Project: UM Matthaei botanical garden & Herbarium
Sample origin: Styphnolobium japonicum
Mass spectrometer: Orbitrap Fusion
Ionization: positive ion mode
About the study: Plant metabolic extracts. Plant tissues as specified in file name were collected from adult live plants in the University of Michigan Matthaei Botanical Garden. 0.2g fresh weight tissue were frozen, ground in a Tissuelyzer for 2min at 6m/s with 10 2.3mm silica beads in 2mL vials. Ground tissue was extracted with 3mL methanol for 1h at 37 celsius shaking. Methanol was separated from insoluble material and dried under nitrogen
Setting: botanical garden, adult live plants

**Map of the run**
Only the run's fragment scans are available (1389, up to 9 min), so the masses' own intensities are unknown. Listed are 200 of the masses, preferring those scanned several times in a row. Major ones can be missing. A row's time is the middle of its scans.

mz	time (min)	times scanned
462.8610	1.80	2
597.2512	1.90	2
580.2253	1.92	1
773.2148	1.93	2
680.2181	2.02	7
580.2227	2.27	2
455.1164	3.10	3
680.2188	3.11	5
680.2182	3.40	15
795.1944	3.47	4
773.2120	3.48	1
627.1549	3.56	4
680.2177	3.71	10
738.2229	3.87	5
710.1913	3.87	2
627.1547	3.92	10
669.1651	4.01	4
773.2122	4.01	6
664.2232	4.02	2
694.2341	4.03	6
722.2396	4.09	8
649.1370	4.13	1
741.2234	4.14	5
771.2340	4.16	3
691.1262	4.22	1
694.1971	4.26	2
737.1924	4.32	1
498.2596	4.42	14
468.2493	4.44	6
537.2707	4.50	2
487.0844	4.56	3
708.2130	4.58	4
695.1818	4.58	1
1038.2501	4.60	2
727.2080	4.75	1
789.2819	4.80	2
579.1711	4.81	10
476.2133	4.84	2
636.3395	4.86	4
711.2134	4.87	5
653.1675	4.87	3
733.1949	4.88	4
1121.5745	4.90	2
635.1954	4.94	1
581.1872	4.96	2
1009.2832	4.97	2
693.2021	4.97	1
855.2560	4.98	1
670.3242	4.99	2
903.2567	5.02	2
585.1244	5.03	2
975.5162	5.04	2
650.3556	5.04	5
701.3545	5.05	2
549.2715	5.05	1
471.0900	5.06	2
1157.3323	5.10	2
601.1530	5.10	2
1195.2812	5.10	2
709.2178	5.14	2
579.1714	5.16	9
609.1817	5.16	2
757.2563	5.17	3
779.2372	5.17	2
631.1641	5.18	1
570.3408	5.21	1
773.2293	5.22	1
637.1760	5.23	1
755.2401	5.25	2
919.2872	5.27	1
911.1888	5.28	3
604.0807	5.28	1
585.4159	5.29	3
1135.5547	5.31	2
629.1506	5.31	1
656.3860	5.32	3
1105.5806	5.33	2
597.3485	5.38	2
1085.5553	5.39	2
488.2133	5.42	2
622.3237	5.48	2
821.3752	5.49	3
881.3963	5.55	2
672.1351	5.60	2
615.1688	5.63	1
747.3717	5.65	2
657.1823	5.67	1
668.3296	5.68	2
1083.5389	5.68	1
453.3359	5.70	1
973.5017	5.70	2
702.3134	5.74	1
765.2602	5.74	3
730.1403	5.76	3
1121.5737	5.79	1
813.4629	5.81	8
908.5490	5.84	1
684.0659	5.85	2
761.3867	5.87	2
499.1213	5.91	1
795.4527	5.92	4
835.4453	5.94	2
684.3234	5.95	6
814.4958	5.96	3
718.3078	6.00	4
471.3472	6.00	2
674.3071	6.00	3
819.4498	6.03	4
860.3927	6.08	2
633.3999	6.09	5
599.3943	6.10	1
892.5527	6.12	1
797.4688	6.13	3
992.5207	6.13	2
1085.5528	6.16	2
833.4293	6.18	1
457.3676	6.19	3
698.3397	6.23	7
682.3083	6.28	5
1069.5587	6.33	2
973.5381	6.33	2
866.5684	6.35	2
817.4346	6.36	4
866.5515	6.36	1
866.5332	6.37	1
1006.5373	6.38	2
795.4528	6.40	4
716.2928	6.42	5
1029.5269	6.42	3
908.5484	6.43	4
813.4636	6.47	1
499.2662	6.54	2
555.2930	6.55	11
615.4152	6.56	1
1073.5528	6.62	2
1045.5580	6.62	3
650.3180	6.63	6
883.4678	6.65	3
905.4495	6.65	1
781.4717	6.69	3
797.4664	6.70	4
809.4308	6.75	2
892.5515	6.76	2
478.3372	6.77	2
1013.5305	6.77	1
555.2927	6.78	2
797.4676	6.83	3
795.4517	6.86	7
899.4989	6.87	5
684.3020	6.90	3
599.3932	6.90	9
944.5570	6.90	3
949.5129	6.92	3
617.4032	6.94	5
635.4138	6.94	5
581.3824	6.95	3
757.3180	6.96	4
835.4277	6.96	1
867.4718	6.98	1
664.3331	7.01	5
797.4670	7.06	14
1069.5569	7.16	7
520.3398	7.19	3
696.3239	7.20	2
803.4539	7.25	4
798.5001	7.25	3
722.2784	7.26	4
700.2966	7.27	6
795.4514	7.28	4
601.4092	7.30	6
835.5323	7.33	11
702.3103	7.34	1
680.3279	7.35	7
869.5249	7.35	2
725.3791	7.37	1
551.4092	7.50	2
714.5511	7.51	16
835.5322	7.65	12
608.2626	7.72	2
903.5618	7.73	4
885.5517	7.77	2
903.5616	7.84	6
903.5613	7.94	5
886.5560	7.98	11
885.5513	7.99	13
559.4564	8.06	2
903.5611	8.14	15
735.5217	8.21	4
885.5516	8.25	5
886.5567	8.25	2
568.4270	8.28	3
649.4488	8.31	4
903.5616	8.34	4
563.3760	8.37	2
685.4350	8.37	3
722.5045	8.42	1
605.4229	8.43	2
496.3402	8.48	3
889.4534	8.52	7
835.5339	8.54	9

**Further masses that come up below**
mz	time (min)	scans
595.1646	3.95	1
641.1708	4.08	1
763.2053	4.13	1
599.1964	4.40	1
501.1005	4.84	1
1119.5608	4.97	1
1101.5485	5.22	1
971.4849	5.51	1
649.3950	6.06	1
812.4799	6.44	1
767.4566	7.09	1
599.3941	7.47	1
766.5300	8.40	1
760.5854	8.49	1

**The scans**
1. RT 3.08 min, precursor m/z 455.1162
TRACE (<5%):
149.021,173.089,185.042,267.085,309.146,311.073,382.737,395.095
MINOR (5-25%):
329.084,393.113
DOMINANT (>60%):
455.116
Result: [M+Na]+, C18H24O12, Cc1occc(=O)c1OC1OC(COC(=O)CC(C)(O)CC(=O)O)C(O)C(O)C1O, Licoagroside B [level 2] Isomers are not excluded.
Peaks:
- 455.116 C18H24NaO12+ (precursor)
- 395.095 C16H20NaO10+
- 329.084 C12H18NaO9+
- 311.073 C12H16NaO8+
- 267.085 C11H16NaO6+
- 185.042 C6H10NaO5+
- 149.021 C6H6NaO3+

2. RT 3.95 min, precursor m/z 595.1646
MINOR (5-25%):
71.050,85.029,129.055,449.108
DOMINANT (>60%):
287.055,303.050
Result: C27H30O15, seen as [M+H]+. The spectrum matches Quercetin-3,7-O-alpha-L-dirhamnopyranoside, CC1OC(Oc2cc(O)c3c(=O)c(OC4OC(C)C(O)C(O)C4O)c(-c4ccc(O)c(O)c4)oc3c2)C(O)C(O)C1O (MSI level 2). A positional isomer or stereoisomer could give the same spectrum.
Peaks:
- 449.108 C21H21O11+
- 303.050 C15H11O7+
- 287.055 C15H11O6+
- 129.055 C6H9O3+
- 85.029 C4H5O2+
- 71.050 C4H7O+

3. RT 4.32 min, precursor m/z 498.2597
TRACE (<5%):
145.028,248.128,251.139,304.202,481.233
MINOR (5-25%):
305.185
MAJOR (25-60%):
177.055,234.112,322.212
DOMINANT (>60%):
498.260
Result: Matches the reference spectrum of Di-feruloyl-spermidine. Formula C27H35N3O6, ion [M+H]+, structure COc1cc(C=CC(=O)NCCCCNCCCNC(=O)C=Cc2ccc(O)c(OC)c2)ccc1O.
Peaks:
- 498.260 C27H36N3O6+ (precursor)
- 322.212 C17H28N3O3+
- 305.185 C17H25N2O3+
- 234.112 C13H16NO3+ (*CCCNC(=O)C=Cc1ccc(O)c(OC)c1)
- 177.055 C10H9O3+ feruloyl acylium
- 145.028 C9H5O2+

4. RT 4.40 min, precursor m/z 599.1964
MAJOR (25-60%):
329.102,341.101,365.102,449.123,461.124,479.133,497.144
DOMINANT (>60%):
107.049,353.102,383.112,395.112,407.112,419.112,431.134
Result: [M+H]+ of C27H34O15, probably Phloretin + C-Hex, C-Hex, O=C(CCc1ccc(O)cc1)c1c(O)c(C2OC(CO)C(O)C(O)C2O)c(O)c(C2OC(CO)C(O)C(O)C2O)c1O.

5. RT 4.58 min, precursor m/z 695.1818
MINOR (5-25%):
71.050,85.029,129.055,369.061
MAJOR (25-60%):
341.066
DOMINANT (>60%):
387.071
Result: Tentatively CC(=O)Oc1ccc(-c2oc3cc(O)cc(O)c3c(=O)c2OC2OC(COC3OC(C)C(O)C(O)C3O)C(O)C(O)C2O)cc1OC(C)=O or a related isomer (C31H34O18, [M+H]+).
Peaks:
- 387.071 C19H15O9+
- 369.061 C19H13O8+
- 341.066 C18H13O7+
- 129.055 C6H9O3+
- 85.029 C4H5O2+
- 71.050 C4H7O+

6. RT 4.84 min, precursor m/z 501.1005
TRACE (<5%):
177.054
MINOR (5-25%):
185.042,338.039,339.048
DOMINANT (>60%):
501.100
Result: Tentatively Isorhamnetin-3-O-glucoside, COc1cc(-c2oc3cc(O)cc(O)c3c(=O)c2OC2OC(CO)C(O)C(O)C2O)ccc1O or a related isomer (C22H22O12, [M+Na]+).
Peaks:
- 501.100 C22H22NaO12+ (precursor)
- 339.048 C16H12NaO7+
- 338.039 C16H11NaO7+•
- 185.042 C6H10NaO5+
- 177.054 C10H9O3+

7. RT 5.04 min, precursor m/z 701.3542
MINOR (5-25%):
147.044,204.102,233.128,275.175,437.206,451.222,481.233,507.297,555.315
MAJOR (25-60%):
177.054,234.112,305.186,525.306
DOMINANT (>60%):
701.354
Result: Tentatively COc1cc(C=CC(=O)NCCCNCCCCN(CCCNC(=O)C=Cc2ccc(O)c(OC)c2)C(=O)C=Cc2ccc(O)cc2)ccc1O (C39H48N4O8, [M+H]+).
Candidates for C39H48N4O8 [M+H]+, with the chance of each:
- COc1cc(C=CC(=O)NCCCNCCCCN(CCCNC(=O)C=Cc2ccc(O)c(OC)c2)C(=O)C=Cc2ccc(O)cc2)ccc1O, p=0.65
- COc1cc(C=CC(=O)NCCCNCCCCN(CCCNC(=O)C=Cc2ccc(O)cc2)C(=O)C=Cc2ccc(O)c(OC)c2)ccc1O (in silico), p=0.03
- other, p=0.32
Peaks:
- 701.354 C39H49N4O8+ (precursor)
- 555.315 C37H39N4O+
- 481.233 C27H33N2O6+
- 451.222 C26H31N2O5+
- 437.206 C25H29N2O5+
- 305.186 C17H25N2O3+
- 234.112 C13H16NO3+
- 233.128 C13H17N2O2+
- 204.102 C12H14NO2+
- 177.054 C10H9O3+
- 147.044 C9H7O2+

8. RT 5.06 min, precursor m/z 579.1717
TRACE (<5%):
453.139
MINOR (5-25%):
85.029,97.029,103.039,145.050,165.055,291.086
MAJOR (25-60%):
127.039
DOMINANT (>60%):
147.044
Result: Tentatively Cc1occc(=O)c1OC1OC(COC(=O)CC(C)(O)CC(=O)O)C(O)C(OC(=O)C=Cc2ccc(O)cc2)C1O or a related isomer (C27H30O14, [M+H]+). Class: Saccharolipids.
Candidates for C27H30O14 [M+H]+, with the chance of each:
- Cc1occc(=O)c1OC1OC(COC(=O)CC(C)(O)CC(=O)O)C(O)C(OC(=O)C=Cc2ccc(O)cc2)C1O, p=0.27
- Cc1occc(=O)c1OC1OC(COC(=O)CC(C)(O)CC(=O)O)C(OC(=O)C=Cc2ccc(O)cc2)C(O)C1O, p=0.14
- Cc1occc(=O)c1OC1OC(COC(=O)CC(C)(O)CC(=O)O)C(O)C(O)C1OC(=O)C=Cc1ccc(O)cc1, p=0.13
- other, p=0.46
Peaks:
- 453.139 C21H25O11+
- 291.086 C15H15O6+
- 165.055 C9H9O3+
- 147.044 C9H7O2+
- 145.050 C6H9O4+
- 127.039 C6H7O3+
- 103.039 C4H7O3+
- 97.029 C5H5O2+
- 85.029 C4H5O2+

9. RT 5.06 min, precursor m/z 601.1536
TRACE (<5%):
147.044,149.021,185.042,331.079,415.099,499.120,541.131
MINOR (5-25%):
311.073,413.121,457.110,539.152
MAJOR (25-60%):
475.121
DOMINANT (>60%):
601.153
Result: Elutes with scan 8, and together they fit one molecule, C27H30O14, as [M+H]+ there and [M+Na]+ here. From this scan alone: Tentatively Cc1occc(=O)c1OC1OC(COC(=O)CC(C)(O)CC(=O)O)C(OC(=O)C=Cc2ccc(O)cc2)C(O)C1O or a related isomer (C27H30O14, [M+Na]+). Class: Saccharolipids.
Candidates for C27H30O14 [M+Na]+, with the chance of each:
- Cc1occc(=O)c1OC1OC(COC(=O)CC(C)(O)CC(=O)O)C(OC(=O)C=Cc2ccc(O)cc2)C(O)C1O, p=0.23
- Cc1occc(=O)c1OC1OC(COC(=O)CC(C)(O)CC(=O)O)C(O)C(OC(=O)C=Cc2ccc(O)cc2)C1O, p=0.21
- Cc1occc(=O)c1OC1OC(COC(=O)CC(C)(O)CC(=O)O)C(O)C(O)C1OC(=O)C=Cc1ccc(O)cc1, p=0.17
- other, p=0.39
Peaks:
- 601.153 C27H30NaO14+ (precursor)
- 541.131 C25H26NaO12+
- 539.152 C26H28NaO11+
- 475.121 C21H24NaO11+
- 457.110 C21H22NaO10+
- 413.121 C20H22NaO8+
- 331.079 C15H16NaO7+
- 311.073 C12H16NaO8+
- 185.042 C6H10NaO5+
- 149.021 C6H6NaO3+
- 147.044 C9H7O2+

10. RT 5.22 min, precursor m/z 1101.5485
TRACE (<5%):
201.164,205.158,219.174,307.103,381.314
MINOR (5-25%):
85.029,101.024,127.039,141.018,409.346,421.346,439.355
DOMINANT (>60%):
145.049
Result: Tentatively CC1(C)CCC2(C(=O)OC3OC(CO)C(O)C(O)C3O)CCC3(C)C(=CCC4C5(C)CCC(OC6OC(C(=O)O)C(O)C(O)C6OC6OC(CO)C(OC7OC(CO)C(O)C(O)C7O)C(O)C6O)C(C)(C)C5CCC43C)C2C1 or a related isomer (C54H86O24, [M+H-H2O]+).
Peaks:
- 307.103 C12H19O9+
- 219.174 C15H23O+
- 205.158 C14H21O+
- 201.164 C15H21+
- 145.049 C6H9O4+
- 141.018 C6H5O4+
- 127.039 C6H7O3+
- 101.024 C4H5O3+
- 85.029 C4H5O2+

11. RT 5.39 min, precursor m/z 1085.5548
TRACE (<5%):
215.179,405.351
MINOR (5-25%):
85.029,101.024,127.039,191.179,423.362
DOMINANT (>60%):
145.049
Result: Tentatively CC1=C(O)C(=O)CC(OC2CC(C)(C)CC3C4=CCC5C6(C)CCC(OC7OC(C(=O)O)C(O)C(O)C7OC7OC(CO)C(O)C(O)C7OC7OC(CO)C(O)C(O)C7O)C(C)(CO)C6CCC5(C)C4(C)CCC23C)O1 or a related isomer (C54H84O22, [M+H]+).
Peaks:
- 423.362 C30H47O+
- 215.179 C16H23+
- 191.179 C14H23+
- 145.049 C6H9O4+
- 127.039 C6H7O3+
- 101.024 C4H5O3+
- 85.029 C4H5O2+

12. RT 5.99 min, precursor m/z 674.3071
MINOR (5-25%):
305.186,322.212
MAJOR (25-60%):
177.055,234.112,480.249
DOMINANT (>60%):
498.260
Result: Tentatively N(1),N(5),N(10)-triferuloyl spermidine, COc1cc(C=CC(=O)NCCCCN(CCCNC(=O)C=Cc2ccc(O)c(OC)c2)C(=O)C=Cc2ccc(O)c(OC)c2)ccc1O (C37H43N3O9, [M+H]+). Class: Cinnamic acids and derivatives.
Candidates for C37H43N3O9 [M+H]+, with the chance of each:
- N(1),N(5),N(10)-triferuloyl spermidine, COc1cc(C=CC(=O)NCCCCN(CCCNC(=O)C=Cc2ccc(O)c(OC)c2)C(=O)C=Cc2ccc(O)c(OC)c2)ccc1O, p=0.54
- COc1cc(C=CC(=O)C(CCCNCCCN)N(C(=O)C=Cc2ccc(O)c(OC)c2)C(=O)C=Cc2ccc(O)c(OC)c2)ccc1O, p=0.04
- other, p=0.42
Peaks:
- 498.260 C27H36N3O6+
- 480.249 C27H34N3O5+
- 322.212 C17H28N3O3+
- 305.186 C17H25N2O3+
- 234.112 C13H16NO3+
- 177.055 C10H9O3+

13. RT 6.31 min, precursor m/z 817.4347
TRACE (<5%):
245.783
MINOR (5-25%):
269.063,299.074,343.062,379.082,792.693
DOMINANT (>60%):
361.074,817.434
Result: [M+Na]+ of C42H66O14: Zingibroside R1, CC1(C)CCC2(C(=O)O)CCC3(C)C(=CCC4C5(C)CCC(OC6OC(C(=O)O)C(O)C(O)C6OC6OC(CO)C(O)C(O)C6O)C(C)(C)C5CCC43C)C2C1, or an isomer much like it.
Candidates for C42H66O14 [M+Na]+, with the chance of each:
- Zingibroside R1, CC1(C)CCC2(C(=O)O)CCC3(C)C(=CCC4C5(C)CCC(OC6OC(C(=O)O)C(O)C(O)C6OC6OC(CO)C(O)C(O)C6O)C(C)(C)C5CCC43C)C2C1, p=0.28
- CC1(C)CC(=O)C2(C)CCC3(C)C(=CCC4C5(C)CCC(OC6OC(C(=O)O)C(O)C(O)C6OC6OC(CO)C(O)C(O)C6O)C(C)(CO)C5CCC43C)C2C1, p=0.06
- Calendulaglycoside E, CC1(C)CCC2(C(=O)O)CCC3(C)C(=CCC4C5(C)CCC(OC6OC(C(=O)O)C(OC7OC(CO)C(O)C(O)C7O)C(O)C6O)C(C)(C)C5CCC43C)C2C1, p=0.06
- CC1(C)CCC2(C(=O)O)CCC3(C)C(=CCC4C5(C)CCC(OC6OC(C(=O)O)C(O)C(OC7OC(CO)C(O)C(O)C7O)C6O)C(C)(C)C5CCC43C)C2C1, p=0.04
- other, p=0.56
Peaks:
- 817.434 C42H66NaO14+ (precursor)
- 379.082 C21H15O7+
- 361.074 C12H18NaO11+
- 299.074 C11H16NaO8+
- 269.063 C10H14NaO7+

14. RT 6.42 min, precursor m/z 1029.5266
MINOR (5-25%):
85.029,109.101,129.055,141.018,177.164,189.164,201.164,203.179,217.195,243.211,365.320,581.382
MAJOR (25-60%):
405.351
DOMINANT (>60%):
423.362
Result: Likely Pisumsaponin I, CC1OC(OC2C(OC3C(OC4CCC5(C)C(CCC6(C)C5CC=C5C7CC(C)(C)CC(OC(=O)CC(=O)O)C7(C)CCC56C)C4(C)CO)OC(C(=O)O)C(O)C3O)OC(CO)C(O)C2O)C(O)C(O)C1O or a close isomer (C51H80O21, [M+H]+). Class: Prenol lipids.
Candidates for C51H80O21 [M+H]+, with the chance of each:
- Pisumsaponin I, CC1OC(OC2C(OC3C(OC4CCC5(C)C(CCC6(C)C5CC=C5C7CC(C)(C)CC(OC(=O)CC(=O)O)C7(C)CCC56C)C4(C)CO)OC(C(=O)O)C(O)C3O)OC(CO)C(O)C2O)C(O)C(O)C1O, p=0.08
- 3-(4'O-Malonyl)Rha(1-2)Gal(1-2)GluA-Soyasaponenol B( NMR), CC1OC(OC2C(OC3C(OC4CCC5(C)C(CCC6(C)C5CC=C5C7CC(C)(C)CC(O)C7(C)CCC56C)C4(C)CO)OC(C(=O)O)C(O)C3O)OC(CO)C(O)C2O)C(O)C(O)C1OC(=O)CC(=O)O, p=0.06
- other, p=0.86
Peaks:
- 423.362 C30H47O+
- 405.351 C30H45+
- 365.320 C27H41+
- 243.211 C18H27+
- 217.195 C16H25+
- 203.179 C15H23+
- 201.164 C15H21+
- 189.164 C14H21+
- 177.164 C13H21+
- 141.018 C6H5O4+
- 129.055 C6H9O3+
- 109.101 C8H13+
- 85.029 C4H5O2+

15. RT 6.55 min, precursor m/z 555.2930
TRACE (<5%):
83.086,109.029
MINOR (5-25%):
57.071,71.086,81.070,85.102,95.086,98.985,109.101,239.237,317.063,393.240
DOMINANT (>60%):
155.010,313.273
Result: A weak lead: LPI 16:0, C25H49O12P, [M+H-H2O]+.
Peaks:
- 393.240 C19H38O6P+
- 317.063 C9H18O10P+
- 313.273 C19H37O3+
- 239.237 C16H31O+
- 155.010 C3H8O5P+
- 109.101 C8H13+
- 109.029 C6H5O2+
- 98.985 H4O4P+
- 95.086 C7H11+
- 85.102 C6H13+
- 83.086 C6H11+
- 81.070 C6H9+
- 71.086 C5H11+
- 57.071 C4H9+

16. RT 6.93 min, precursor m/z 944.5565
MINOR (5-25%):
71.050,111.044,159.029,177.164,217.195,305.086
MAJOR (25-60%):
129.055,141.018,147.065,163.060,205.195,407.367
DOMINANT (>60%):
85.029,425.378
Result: [M+NH4]+ of C48H78O17; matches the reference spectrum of CC1OC(OC2C(OC3C(OC4CCC5(C)C(CCC6(C)C5CC=C5C7CC(C)(C)CC(O)C7(C)CCC56C)C4(C)C)OC(C(=O)O)C(O)C3O)OC(CO)C(O)C2O)C(O)C(O)C1O. A positional isomer or stereoisomer could give the same spectrum.
Peaks:
- 425.378 C30H49O+
- 407.367 C30H47+
- 305.086 C12H17O9+
- 217.195 C16H25+
- 205.195 C15H25+
- 177.164 C13H21+
- 163.060 C6H11O5+
- 159.029 C6H7O5+
- 147.065 C6H11O4+
- 141.018 C6H5O4+
- 129.055 C6H9O3+
- 111.044 C6H7O2+
- 85.029 C4H5O2+
- 71.050 C4H7O+

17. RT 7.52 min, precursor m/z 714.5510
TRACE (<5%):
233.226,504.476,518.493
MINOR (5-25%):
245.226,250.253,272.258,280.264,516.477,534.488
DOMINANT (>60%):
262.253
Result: A weak lead: HexCer 34:2;O3, C40H75NO9, [M+H]+.
Peaks:
- 534.488 C34H64NO3+
- 518.493 C34H64NO2+
- 516.477 C34H62NO2+
- 280.264 C18H34NO+
- 272.258 C16H34NO2+
- 262.253 C18H32N+
- 250.253 C17H32N+
- 245.226 C18H29+
- 233.226 C17H29+

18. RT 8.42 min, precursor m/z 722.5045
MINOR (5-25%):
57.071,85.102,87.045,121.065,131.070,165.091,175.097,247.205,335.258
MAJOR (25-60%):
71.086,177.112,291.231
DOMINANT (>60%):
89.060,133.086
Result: Tentatively CCCCCCCCCc1ccc(OCCOCCOCCOCCOCCOCCOCCOCCOCCOCCOCCO)cc1 or a related isomer (C37H68O12, [M+NH4]+). Class: Phenol ethers.
Candidates for C37H68O12 [M+NH4]+, with the chance of each:
- CCCCCCCCCc1ccc(OCCOCCOCCOCCOCCOCCOCCOCCOCCOCCOCCO)cc1, p=0.37
- CCCCCCC(C)(C)c1ccc(OCCOCCOCCOCCOCCOCCOCCOCCOCCOCCOCCO)cc1, p=0.11
- CCC(C)CCC(CC)c1ccc(OCCOCCOCCOCCOCCOCCOCCOCCOCCOCCOCCO)cc1, p=0.06
- other, p=0.46
Peaks:
- 335.258 C21H35O3+
- 291.231 C19H31O2+
- 247.205 C17H27O+
- 177.112 C8H17O4+
- 175.097 C8H15O4+
- 165.091 C10H13O2+
- 133.086 C6H13O3+
- 131.070 C6H11O3+
- 121.065 C8H9O+
- 89.060 C4H9O2+
- 87.045 C4H7O2+
- 85.102 C6H13+
- 71.086 C5H11+
- 57.071 C4H9+

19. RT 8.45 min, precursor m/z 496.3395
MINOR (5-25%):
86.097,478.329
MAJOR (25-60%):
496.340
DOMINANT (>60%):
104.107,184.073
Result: Level 3: LPC 16:0 | C24H50NO7P | [M+H]+.
Peaks:
- 496.340 C24H51NO7P+ (precursor)
- 478.329 C24H49NO6P+
- 184.073 C5H15NO4P+
- 104.107 C5H14NO+
- 86.097 C5H12N+

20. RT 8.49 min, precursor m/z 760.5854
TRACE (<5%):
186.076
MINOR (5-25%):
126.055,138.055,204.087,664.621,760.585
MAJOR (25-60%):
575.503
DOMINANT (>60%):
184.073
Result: Level 3: PC 34:1 | C42H82NO8P | [M+H]+.
Peaks:
- 760.585 C42H83NO8P+ (precursor)
- 575.503 C37H67O4+
- 204.087 C8H14NO5+
- 184.073 C5H15NO4P+
- 138.055 C7H8NO2+
- 126.055 C6H8NO2+

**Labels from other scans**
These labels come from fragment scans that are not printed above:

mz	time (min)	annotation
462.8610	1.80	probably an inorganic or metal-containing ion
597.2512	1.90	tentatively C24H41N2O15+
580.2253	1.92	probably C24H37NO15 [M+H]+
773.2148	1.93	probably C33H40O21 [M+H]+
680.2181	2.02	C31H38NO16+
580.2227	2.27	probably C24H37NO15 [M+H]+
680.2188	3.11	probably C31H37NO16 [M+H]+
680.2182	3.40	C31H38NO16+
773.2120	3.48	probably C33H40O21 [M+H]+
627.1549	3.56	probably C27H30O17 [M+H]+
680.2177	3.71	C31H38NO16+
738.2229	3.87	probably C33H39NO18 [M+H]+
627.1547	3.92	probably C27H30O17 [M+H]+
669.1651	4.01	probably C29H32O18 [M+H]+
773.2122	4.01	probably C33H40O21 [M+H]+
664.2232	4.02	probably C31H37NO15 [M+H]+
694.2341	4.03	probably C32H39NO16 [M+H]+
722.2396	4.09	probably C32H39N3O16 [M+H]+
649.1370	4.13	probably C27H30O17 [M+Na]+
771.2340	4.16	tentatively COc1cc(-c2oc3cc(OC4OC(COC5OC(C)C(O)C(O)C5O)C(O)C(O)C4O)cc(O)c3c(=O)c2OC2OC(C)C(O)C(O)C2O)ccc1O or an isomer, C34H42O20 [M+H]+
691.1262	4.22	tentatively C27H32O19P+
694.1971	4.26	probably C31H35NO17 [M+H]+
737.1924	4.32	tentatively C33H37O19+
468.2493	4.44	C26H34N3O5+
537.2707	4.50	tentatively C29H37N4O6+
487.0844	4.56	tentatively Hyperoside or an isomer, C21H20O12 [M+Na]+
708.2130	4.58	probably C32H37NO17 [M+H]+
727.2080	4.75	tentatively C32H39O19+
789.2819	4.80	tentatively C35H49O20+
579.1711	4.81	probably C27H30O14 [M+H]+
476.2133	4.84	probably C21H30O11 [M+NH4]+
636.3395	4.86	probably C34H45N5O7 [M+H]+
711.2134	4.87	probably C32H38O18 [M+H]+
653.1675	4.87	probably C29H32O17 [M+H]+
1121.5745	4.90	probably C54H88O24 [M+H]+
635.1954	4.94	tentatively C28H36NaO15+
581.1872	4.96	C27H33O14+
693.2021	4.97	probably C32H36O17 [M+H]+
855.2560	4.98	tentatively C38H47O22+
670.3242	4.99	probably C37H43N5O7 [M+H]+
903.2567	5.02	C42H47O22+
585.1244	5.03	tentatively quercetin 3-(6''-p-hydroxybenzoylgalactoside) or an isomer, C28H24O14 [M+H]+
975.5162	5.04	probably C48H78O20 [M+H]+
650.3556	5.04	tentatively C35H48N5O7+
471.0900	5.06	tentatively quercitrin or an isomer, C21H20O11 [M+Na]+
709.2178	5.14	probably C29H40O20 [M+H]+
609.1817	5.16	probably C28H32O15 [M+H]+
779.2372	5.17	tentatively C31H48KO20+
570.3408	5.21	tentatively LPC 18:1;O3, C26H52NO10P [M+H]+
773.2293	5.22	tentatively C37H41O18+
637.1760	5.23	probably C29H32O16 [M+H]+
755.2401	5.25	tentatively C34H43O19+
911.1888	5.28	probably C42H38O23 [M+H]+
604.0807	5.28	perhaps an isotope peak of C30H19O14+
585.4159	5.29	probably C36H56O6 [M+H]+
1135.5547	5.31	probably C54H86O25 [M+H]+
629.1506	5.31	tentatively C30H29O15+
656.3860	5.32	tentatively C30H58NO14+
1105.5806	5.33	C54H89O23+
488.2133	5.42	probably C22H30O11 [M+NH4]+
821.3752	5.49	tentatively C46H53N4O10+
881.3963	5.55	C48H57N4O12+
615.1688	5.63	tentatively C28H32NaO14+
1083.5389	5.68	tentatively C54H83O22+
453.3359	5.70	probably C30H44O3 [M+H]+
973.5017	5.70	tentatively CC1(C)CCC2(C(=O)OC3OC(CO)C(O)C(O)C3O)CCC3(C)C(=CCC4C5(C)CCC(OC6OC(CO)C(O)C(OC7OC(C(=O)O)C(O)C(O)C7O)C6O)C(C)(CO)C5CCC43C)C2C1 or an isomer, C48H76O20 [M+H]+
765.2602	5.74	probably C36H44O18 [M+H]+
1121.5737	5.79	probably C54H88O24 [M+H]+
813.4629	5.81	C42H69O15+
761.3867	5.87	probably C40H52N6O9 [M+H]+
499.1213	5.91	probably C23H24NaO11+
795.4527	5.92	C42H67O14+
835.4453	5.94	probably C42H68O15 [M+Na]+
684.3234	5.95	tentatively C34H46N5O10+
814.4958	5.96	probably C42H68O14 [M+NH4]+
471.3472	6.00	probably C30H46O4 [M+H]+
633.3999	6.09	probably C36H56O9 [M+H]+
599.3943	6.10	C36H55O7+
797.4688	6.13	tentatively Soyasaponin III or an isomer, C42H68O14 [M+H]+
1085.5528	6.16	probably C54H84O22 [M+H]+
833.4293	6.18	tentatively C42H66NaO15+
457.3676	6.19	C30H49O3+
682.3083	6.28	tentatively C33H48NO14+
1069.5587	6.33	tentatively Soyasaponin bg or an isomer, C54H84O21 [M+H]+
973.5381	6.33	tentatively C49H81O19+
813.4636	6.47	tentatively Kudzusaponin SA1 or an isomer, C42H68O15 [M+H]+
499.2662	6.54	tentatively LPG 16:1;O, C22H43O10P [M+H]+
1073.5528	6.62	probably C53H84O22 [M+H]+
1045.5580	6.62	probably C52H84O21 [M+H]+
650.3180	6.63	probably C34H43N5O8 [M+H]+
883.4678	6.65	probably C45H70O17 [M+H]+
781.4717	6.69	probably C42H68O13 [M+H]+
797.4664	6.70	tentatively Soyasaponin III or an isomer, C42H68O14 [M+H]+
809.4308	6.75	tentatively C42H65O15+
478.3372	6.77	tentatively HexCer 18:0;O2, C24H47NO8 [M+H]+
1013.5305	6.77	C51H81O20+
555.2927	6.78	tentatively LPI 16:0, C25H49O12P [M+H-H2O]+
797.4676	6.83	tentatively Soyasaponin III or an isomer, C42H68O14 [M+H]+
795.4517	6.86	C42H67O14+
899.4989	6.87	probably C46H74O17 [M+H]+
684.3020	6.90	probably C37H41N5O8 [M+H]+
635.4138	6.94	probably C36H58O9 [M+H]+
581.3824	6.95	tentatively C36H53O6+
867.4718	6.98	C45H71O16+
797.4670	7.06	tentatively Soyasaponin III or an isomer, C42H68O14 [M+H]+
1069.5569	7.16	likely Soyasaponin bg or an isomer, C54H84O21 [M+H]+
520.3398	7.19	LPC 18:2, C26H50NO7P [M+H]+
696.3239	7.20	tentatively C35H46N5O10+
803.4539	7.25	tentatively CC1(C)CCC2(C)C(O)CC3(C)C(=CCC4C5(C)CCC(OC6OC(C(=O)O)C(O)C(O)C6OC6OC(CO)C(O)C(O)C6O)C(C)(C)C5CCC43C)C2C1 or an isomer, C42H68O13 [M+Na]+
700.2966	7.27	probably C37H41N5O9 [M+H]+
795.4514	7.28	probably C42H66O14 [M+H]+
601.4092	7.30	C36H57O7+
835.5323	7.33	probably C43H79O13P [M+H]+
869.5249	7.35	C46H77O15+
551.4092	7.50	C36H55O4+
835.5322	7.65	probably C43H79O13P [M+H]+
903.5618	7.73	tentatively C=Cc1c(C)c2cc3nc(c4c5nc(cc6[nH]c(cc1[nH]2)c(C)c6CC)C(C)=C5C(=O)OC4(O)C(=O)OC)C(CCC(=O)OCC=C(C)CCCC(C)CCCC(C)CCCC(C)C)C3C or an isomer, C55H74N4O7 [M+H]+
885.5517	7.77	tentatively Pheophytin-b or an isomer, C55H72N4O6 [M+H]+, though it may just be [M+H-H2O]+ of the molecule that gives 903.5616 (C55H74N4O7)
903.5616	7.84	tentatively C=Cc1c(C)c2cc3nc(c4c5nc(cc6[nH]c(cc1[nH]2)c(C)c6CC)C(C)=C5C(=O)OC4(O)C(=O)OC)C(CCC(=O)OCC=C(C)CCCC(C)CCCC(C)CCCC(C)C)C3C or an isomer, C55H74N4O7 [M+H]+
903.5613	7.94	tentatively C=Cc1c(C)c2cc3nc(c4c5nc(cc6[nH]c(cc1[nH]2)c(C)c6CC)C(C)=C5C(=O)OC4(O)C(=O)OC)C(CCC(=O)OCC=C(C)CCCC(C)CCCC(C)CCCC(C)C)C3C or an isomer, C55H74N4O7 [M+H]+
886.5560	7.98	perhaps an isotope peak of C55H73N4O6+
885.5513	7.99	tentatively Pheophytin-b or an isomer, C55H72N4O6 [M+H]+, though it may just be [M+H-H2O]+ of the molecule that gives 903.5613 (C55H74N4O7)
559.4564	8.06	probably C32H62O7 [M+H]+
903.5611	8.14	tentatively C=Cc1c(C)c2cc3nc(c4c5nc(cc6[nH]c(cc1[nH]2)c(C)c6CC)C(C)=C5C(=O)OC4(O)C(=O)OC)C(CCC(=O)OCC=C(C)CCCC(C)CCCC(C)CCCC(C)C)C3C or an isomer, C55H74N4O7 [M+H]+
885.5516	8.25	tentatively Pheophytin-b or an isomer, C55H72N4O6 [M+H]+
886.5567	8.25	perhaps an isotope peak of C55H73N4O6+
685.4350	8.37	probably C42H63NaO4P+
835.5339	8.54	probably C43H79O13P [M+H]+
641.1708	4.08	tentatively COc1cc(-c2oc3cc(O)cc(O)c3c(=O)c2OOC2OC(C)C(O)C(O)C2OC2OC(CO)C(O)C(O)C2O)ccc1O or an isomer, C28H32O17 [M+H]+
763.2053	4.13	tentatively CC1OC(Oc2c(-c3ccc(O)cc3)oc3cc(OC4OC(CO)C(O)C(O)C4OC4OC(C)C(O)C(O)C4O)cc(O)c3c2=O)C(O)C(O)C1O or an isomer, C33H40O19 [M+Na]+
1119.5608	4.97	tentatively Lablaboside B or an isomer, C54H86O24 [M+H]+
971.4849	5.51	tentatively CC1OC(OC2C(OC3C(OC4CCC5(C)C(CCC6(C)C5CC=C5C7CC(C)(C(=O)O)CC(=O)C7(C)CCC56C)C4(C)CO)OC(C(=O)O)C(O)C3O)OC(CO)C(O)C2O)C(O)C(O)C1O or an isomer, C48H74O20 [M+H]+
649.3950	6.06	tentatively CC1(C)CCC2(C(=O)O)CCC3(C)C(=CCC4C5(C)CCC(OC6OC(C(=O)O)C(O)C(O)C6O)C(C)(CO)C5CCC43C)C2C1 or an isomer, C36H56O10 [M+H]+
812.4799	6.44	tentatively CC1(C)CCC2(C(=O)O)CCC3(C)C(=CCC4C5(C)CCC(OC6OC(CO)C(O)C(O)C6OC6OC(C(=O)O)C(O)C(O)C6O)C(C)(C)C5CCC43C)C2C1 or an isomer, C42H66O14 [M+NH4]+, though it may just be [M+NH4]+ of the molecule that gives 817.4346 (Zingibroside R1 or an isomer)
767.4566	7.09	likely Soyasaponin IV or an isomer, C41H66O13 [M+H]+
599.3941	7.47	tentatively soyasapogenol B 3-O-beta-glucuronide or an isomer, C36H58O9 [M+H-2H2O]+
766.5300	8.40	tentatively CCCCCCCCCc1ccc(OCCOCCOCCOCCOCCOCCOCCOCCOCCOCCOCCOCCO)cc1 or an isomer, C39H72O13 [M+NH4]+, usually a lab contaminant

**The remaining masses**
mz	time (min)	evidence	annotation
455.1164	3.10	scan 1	putatively Licoagroside B or an isomer, C18H24O12 [M+Na]+
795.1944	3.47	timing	probably [M+Na]+ of the molecule that gives 773.2120 (C33H40O21)
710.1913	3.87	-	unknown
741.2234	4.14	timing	probably [M+H]+ of the molecule that gives 763.2053 (C33H40O19)
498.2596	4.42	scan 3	putatively Di-feruloyl-spermidine, C27H35N3O6 [M+H]+
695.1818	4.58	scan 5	tentatively CC(=O)Oc1ccc(-c2oc3cc(O)cc(O)c3c(=O)c2OC2OC(COC3OC(C)C(O)C(O)C3O)C(O)C(O)C2O)cc1OC(C)=O or an isomer, C31H34O18 [M+H]+
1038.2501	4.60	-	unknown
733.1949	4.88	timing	probably [M+Na]+ of the molecule that gives 711.2134 (C32H38O18)
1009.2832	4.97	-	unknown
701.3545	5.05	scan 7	tentatively COc1cc(C=CC(=O)NCCCNCCCCN(CCCNC(=O)C=Cc2ccc(O)c(OC)c2)C(=O)C=Cc2ccc(O)cc2)ccc1O, C39H48N4O8 [M+H]+
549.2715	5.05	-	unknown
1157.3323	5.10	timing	probably [2M+H]+ of the molecule that gives 579.1714 (C27H30O14)
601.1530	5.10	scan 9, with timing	tentatively Cc1occc(=O)c1OC1OC(COC(=O)CC(C)(O)CC(=O)O)C(OC(=O)C=Cc2ccc(O)cc2)C(O)C1O or an isomer, C27H30O14 [M+Na]+, though it may just be [M+Na]+ of the molecule that gives 579.1714 (C27H30O14)
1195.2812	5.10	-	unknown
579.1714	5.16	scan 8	tentatively Cc1occc(=O)c1OC1OC(COC(=O)CC(C)(O)CC(=O)O)C(O)C(OC(=O)C=Cc2ccc(O)cc2)C1O or an isomer, C27H30O14 [M+H]+
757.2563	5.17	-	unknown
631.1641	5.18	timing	probably [M+Na]+ of the molecule that gives 609.1817 (C28H32O15)
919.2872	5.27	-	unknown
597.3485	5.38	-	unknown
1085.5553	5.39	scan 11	tentatively CC1=C(O)C(=O)CC(OC2CC(C)(C)CC3C4=CCC5C6(C)CCC(OC7OC(C(=O)O)C(O)C(O)C7OC7OC(CO)C(O)C(O)C7OC7OC(CO)C(O)C(O)C7O)C(C)(CO)C6CCC5(C)C4(C)CCC23C)O1 or an isomer, C54H84O22 [M+H]+
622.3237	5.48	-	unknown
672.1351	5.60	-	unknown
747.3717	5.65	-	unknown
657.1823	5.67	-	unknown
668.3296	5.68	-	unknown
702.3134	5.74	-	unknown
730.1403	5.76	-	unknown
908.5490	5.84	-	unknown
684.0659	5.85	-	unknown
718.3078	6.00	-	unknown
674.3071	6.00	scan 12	tentatively N(1),N(5),N(10)-triferuloyl spermidine, C37H43N3O9 [M+H]+
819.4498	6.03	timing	probably [M+Na]+ of the molecule that gives 814.4958 (C42H68O14)
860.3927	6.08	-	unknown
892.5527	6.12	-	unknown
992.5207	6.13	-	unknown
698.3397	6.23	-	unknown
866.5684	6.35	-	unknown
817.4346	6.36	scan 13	Zingibroside R1 or an isomer, C42H66O14 [M+Na]+
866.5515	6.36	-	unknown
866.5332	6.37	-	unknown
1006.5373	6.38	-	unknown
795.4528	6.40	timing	probably [M+H]+ of the molecule that gives 817.4346 (Zingibroside R1 or an isomer)
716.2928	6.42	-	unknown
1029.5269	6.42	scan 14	likely Pisumsaponin I or an isomer, C51H80O21 [M+H]+
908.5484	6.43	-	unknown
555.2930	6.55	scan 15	tentatively LPI 16:0, C25H49O12P [M+H-H2O]+
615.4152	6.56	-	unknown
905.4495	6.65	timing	probably [M+Na]+ of the molecule that gives 883.4678 (C45H70O17)
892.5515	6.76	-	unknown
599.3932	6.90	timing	probably [M+H-2H2O]+ of the molecule that gives 635.4138 (C36H58O9)
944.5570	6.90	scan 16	putatively CC1OC(OC2C(OC3C(OC4CCC5(C)C(CCC6(C)C5CC=C5C7CC(C)(C)CC(O)C7(C)CCC56C)C4(C)C)OC(C(=O)O)C(O)C3O)OC(CO)C(O)C2O)C(O)C(O)C1O or an isomer, C48H78O17 [M+NH4]+
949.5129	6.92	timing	probably [M+Na]+ of the molecule that gives 944.5570 (C48H78O17)
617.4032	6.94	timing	probably [M+H-H2O]+ of the molecule that gives 635.4138 (C36H58O9)
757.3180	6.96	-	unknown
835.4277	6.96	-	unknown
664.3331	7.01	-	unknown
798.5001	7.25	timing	probably [M+NH4]+ of the molecule that gives 803.4539 (C42H68O13)
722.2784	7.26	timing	probably [M+Na]+ of the molecule that gives 700.2966 (C37H41N5O9)
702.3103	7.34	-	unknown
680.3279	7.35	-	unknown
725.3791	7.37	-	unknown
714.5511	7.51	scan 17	tentatively HexCer 34:2;O3, C40H75NO9 [M+H]+
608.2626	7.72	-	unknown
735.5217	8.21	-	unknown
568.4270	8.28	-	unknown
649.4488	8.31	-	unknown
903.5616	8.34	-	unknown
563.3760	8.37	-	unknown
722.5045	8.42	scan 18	tentatively CCCCCCCCCc1ccc(OCCOCCOCCOCCOCCOCCOCCOCCOCCOCCOCCO)cc1 or an isomer, C37H68O12 [M+NH4]+, usually a lab contaminant
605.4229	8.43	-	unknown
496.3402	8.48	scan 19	LPC 16:0, C24H50NO7P [M+H]+
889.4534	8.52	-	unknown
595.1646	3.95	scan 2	putatively Quercetin-3,7-O-alpha-L-dirhamnopyranoside or an isomer, C27H30O15 [M+H]+
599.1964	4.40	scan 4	likely Phloretin + C-Hex, C-Hex, C27H34O15 [M+H]+
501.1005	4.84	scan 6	tentatively Isorhamnetin-3-O-glucoside or an isomer, C22H22O12 [M+Na]+
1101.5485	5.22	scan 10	tentatively CC1(C)CCC2(C(=O)OC3OC(CO)C(O)C(O)C3O)CCC3(C)C(=CCC4C5(C)CCC(OC6OC(C(=O)O)C(O)C(O)C6OC6OC(CO)C(OC7OC(CO)C(O)C(O)C7O)C(O)C6O)C(C)(C)C5CCC43C)C2C1 or an isomer, C54H86O24 [M+H-H2O]+
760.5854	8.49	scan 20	PC 34:1, C42H82NO8P [M+H]+

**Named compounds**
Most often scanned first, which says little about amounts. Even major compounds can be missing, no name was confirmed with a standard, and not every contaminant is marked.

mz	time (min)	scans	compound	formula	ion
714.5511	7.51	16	tentatively HexCer 34:2;O3	C40H75NO9	[M+H]+
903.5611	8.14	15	tentatively C=Cc1c(C)c2cc3nc(c4c5nc(cc6[nH]c(cc1[nH]2)c(C)c6CC)C(C)=C5C(=O)OC4(O)C(=O)OC)C(CCC(=O)OCC=C(C)CCCC(C)CCCC(C)CCCC(C)C)C3C or an isomer	C55H74N4O7	[M+H]+
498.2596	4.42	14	putatively Di-feruloyl-spermidine	C27H35N3O6	[M+H]+
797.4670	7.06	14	tentatively Soyasaponin III or an isomer	C42H68O14	[M+H]+
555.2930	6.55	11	tentatively LPI 16:0	C25H49O12P	[M+H-H2O]+
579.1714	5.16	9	tentatively Cc1occc(=O)c1OC1OC(COC(=O)CC(C)(O)CC(=O)O)C(O)C(OC(=O)C=Cc2ccc(O)cc2)C1O or an isomer	C27H30O14	[M+H]+
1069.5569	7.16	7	likely Soyasaponin bg or an isomer	C54H84O21	[M+H]+
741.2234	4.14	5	tentatively CC1OC(Oc2c(-c3ccc(O)cc3)oc3cc(OC4OC(CO)C(O)C(O)C4OC4OC(C)C(O)C(O)C4O)cc(O)c3c2=O)C(O)C(O)C1O or an isomer	C33H40O19	probably [M+H]+
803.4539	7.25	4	tentatively CC1(C)CCC2(C)C(O)CC3(C)C(=CCC4C5(C)CCC(OC6OC(C(=O)O)C(O)C(O)C6OC6OC(CO)C(O)C(O)C6O)C(C)(C)C5CCC43C)C2C1 or an isomer	C42H68O13	[M+Na]+
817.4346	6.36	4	Zingibroside R1 or an isomer	C42H66O14	[M+Na]+
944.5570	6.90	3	putatively CC1OC(OC2C(OC3C(OC4CCC5(C)C(CCC6(C)C5CC=C5C7CC(C)(C)CC(O)C7(C)CCC56C)C4(C)C)OC(C(=O)O)C(O)C3O)OC(CO)C(O)C2O)C(O)C(O)C1O or an isomer	C48H78O17	[M+NH4]+
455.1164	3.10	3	putatively Licoagroside B or an isomer	C18H24O12	[M+Na]+
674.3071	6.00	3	tentatively N(1),N(5),N(10)-triferuloyl spermidine	C37H43N3O9	[M+H]+
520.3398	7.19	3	LPC 18:2	C26H50NO7P	[M+H]+
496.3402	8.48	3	LPC 16:0	C24H50NO7P	[M+H]+
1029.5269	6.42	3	likely Pisumsaponin I or an isomer	C51H80O21	[M+H]+
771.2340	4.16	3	tentatively COc1cc(-c2oc3cc(OC4OC(COC5OC(C)C(O)C(O)C5O)C(O)C(O)C4O)cc(O)c3c(=O)c2OC2OC(C)C(O)C(O)C2O)ccc1O or an isomer	C34H42O20	[M+H]+
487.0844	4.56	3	tentatively Hyperoside or an isomer	C21H20O12	[M+Na]+
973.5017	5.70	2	tentatively CC1(C)CCC2(C(=O)OC3OC(CO)C(O)C(O)C3O)CCC3(C)C(=CCC4C5(C)CCC(OC6OC(CO)C(O)C(OC7OC(C(=O)O)C(O)C(O)C7O)C6O)C(C)(CO)C5CCC43C)C2C1 or an isomer	C48H76O20	[M+H]+
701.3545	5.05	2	tentatively COc1cc(C=CC(=O)NCCCNCCCCN(CCCNC(=O)C=Cc2ccc(O)c(OC)c2)C(=O)C=Cc2ccc(O)cc2)ccc1O	C39H48N4O8	[M+H]+
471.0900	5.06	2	tentatively quercitrin or an isomer	C21H20O11	[M+Na]+
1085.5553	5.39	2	tentatively CC1=C(O)C(=O)CC(OC2CC(C)(C)CC3C4=CCC5C6(C)CCC(OC7OC(C(=O)O)C(O)C(O)C7OC7OC(CO)C(O)C(O)C7OC7OC(CO)C(O)C(O)C7O)C(C)(CO)C6CCC5(C)C4(C)CCC23C)O1 or an isomer	C54H84O22	[M+H]+
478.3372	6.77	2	tentatively HexCer 18:0;O2	C24H47NO8	[M+H]+
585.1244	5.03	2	tentatively quercetin 3-(6''-p-hydroxybenzoylgalactoside) or an isomer	C28H24O14	[M+H]+
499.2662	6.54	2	tentatively LPG 16:1;O	C22H43O10P	[M+H]+
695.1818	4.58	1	tentatively CC(=O)Oc1ccc(-c2oc3cc(O)cc(O)c3c(=O)c2OC2OC(COC3OC(C)C(O)C(O)C3O)C(O)C(O)C2O)cc1OC(C)=O or an isomer	C31H34O18	[M+H]+
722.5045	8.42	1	tentatively CCCCCCCCCc1ccc(OCCOCCOCCOCCOCCOCCOCCOCCOCCOCCOCCO)cc1 or an isomer, usually a lab contaminant	C37H68O12	[M+NH4]+
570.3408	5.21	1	tentatively LPC 18:1;O3	C26H52NO10P	[M+H]+
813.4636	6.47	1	tentatively Kudzusaponin SA1 or an isomer	C42H68O15	[M+H]+
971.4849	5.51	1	tentatively CC1OC(OC2C(OC3C(OC4CCC5(C)C(CCC6(C)C5CC=C5C7CC(C)(C(=O)O)CC(=O)C7(C)CCC56C)C4(C)CO)OC(C(=O)O)C(O)C3O)OC(CO)C(O)C2O)C(O)C(O)C1O or an isomer	C48H74O20	[M+H]+
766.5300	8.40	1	tentatively CCCCCCCCCc1ccc(OCCOCCOCCOCCOCCOCCOCCOCCOCCOCCOCCOCCO)cc1 or an isomer, usually a lab contaminant	C39H72O13	[M+NH4]+
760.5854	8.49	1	PC 34:1	C42H82NO8P	[M+H]+
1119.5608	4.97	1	tentatively Lablaboside B or an isomer	C54H86O24	[M+H]+
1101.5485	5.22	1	tentatively CC1(C)CCC2(C(=O)OC3OC(CO)C(O)C(O)C3O)CCC3(C)C(=CCC4C5(C)CCC(OC6OC(C(=O)O)C(O)C(O)C6OC6OC(CO)C(OC7OC(CO)C(O)C(O)C7O)C(O)C6O)C(C)(C)C5CCC43C)C2C1 or an isomer	C54H86O24	[M+H-H2O]+
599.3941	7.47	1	tentatively soyasapogenol B 3-O-beta-glucuronide or an isomer	C36H58O9	[M+H-2H2O]+
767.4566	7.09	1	likely Soyasaponin IV or an isomer	C41H66O13	[M+H]+
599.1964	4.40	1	likely Phloretin + C-Hex, C-Hex	C27H34O15	[M+H]+
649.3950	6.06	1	tentatively CC1(C)CCC2(C(=O)O)CCC3(C)C(=CCC4C5(C)CCC(OC6OC(C(=O)O)C(O)C(O)C6O)C(C)(CO)C5CCC43C)C2C1 or an isomer	C36H56O10	[M+H]+
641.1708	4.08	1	tentatively COc1cc(-c2oc3cc(O)cc(O)c3c(=O)c2OOC2OC(C)C(O)C(O)C2OC2OC(CO)C(O)C(O)C2O)ccc1O or an isomer	C28H32O17	[M+H]+
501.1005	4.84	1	tentatively Isorhamnetin-3-O-glucoside or an isomer	C22H22O12	[M+Na]+
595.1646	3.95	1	putatively Quercetin-3,7-O-alpha-L-dirhamnopyranoside or an isomer	C27H30O15	[M+H]+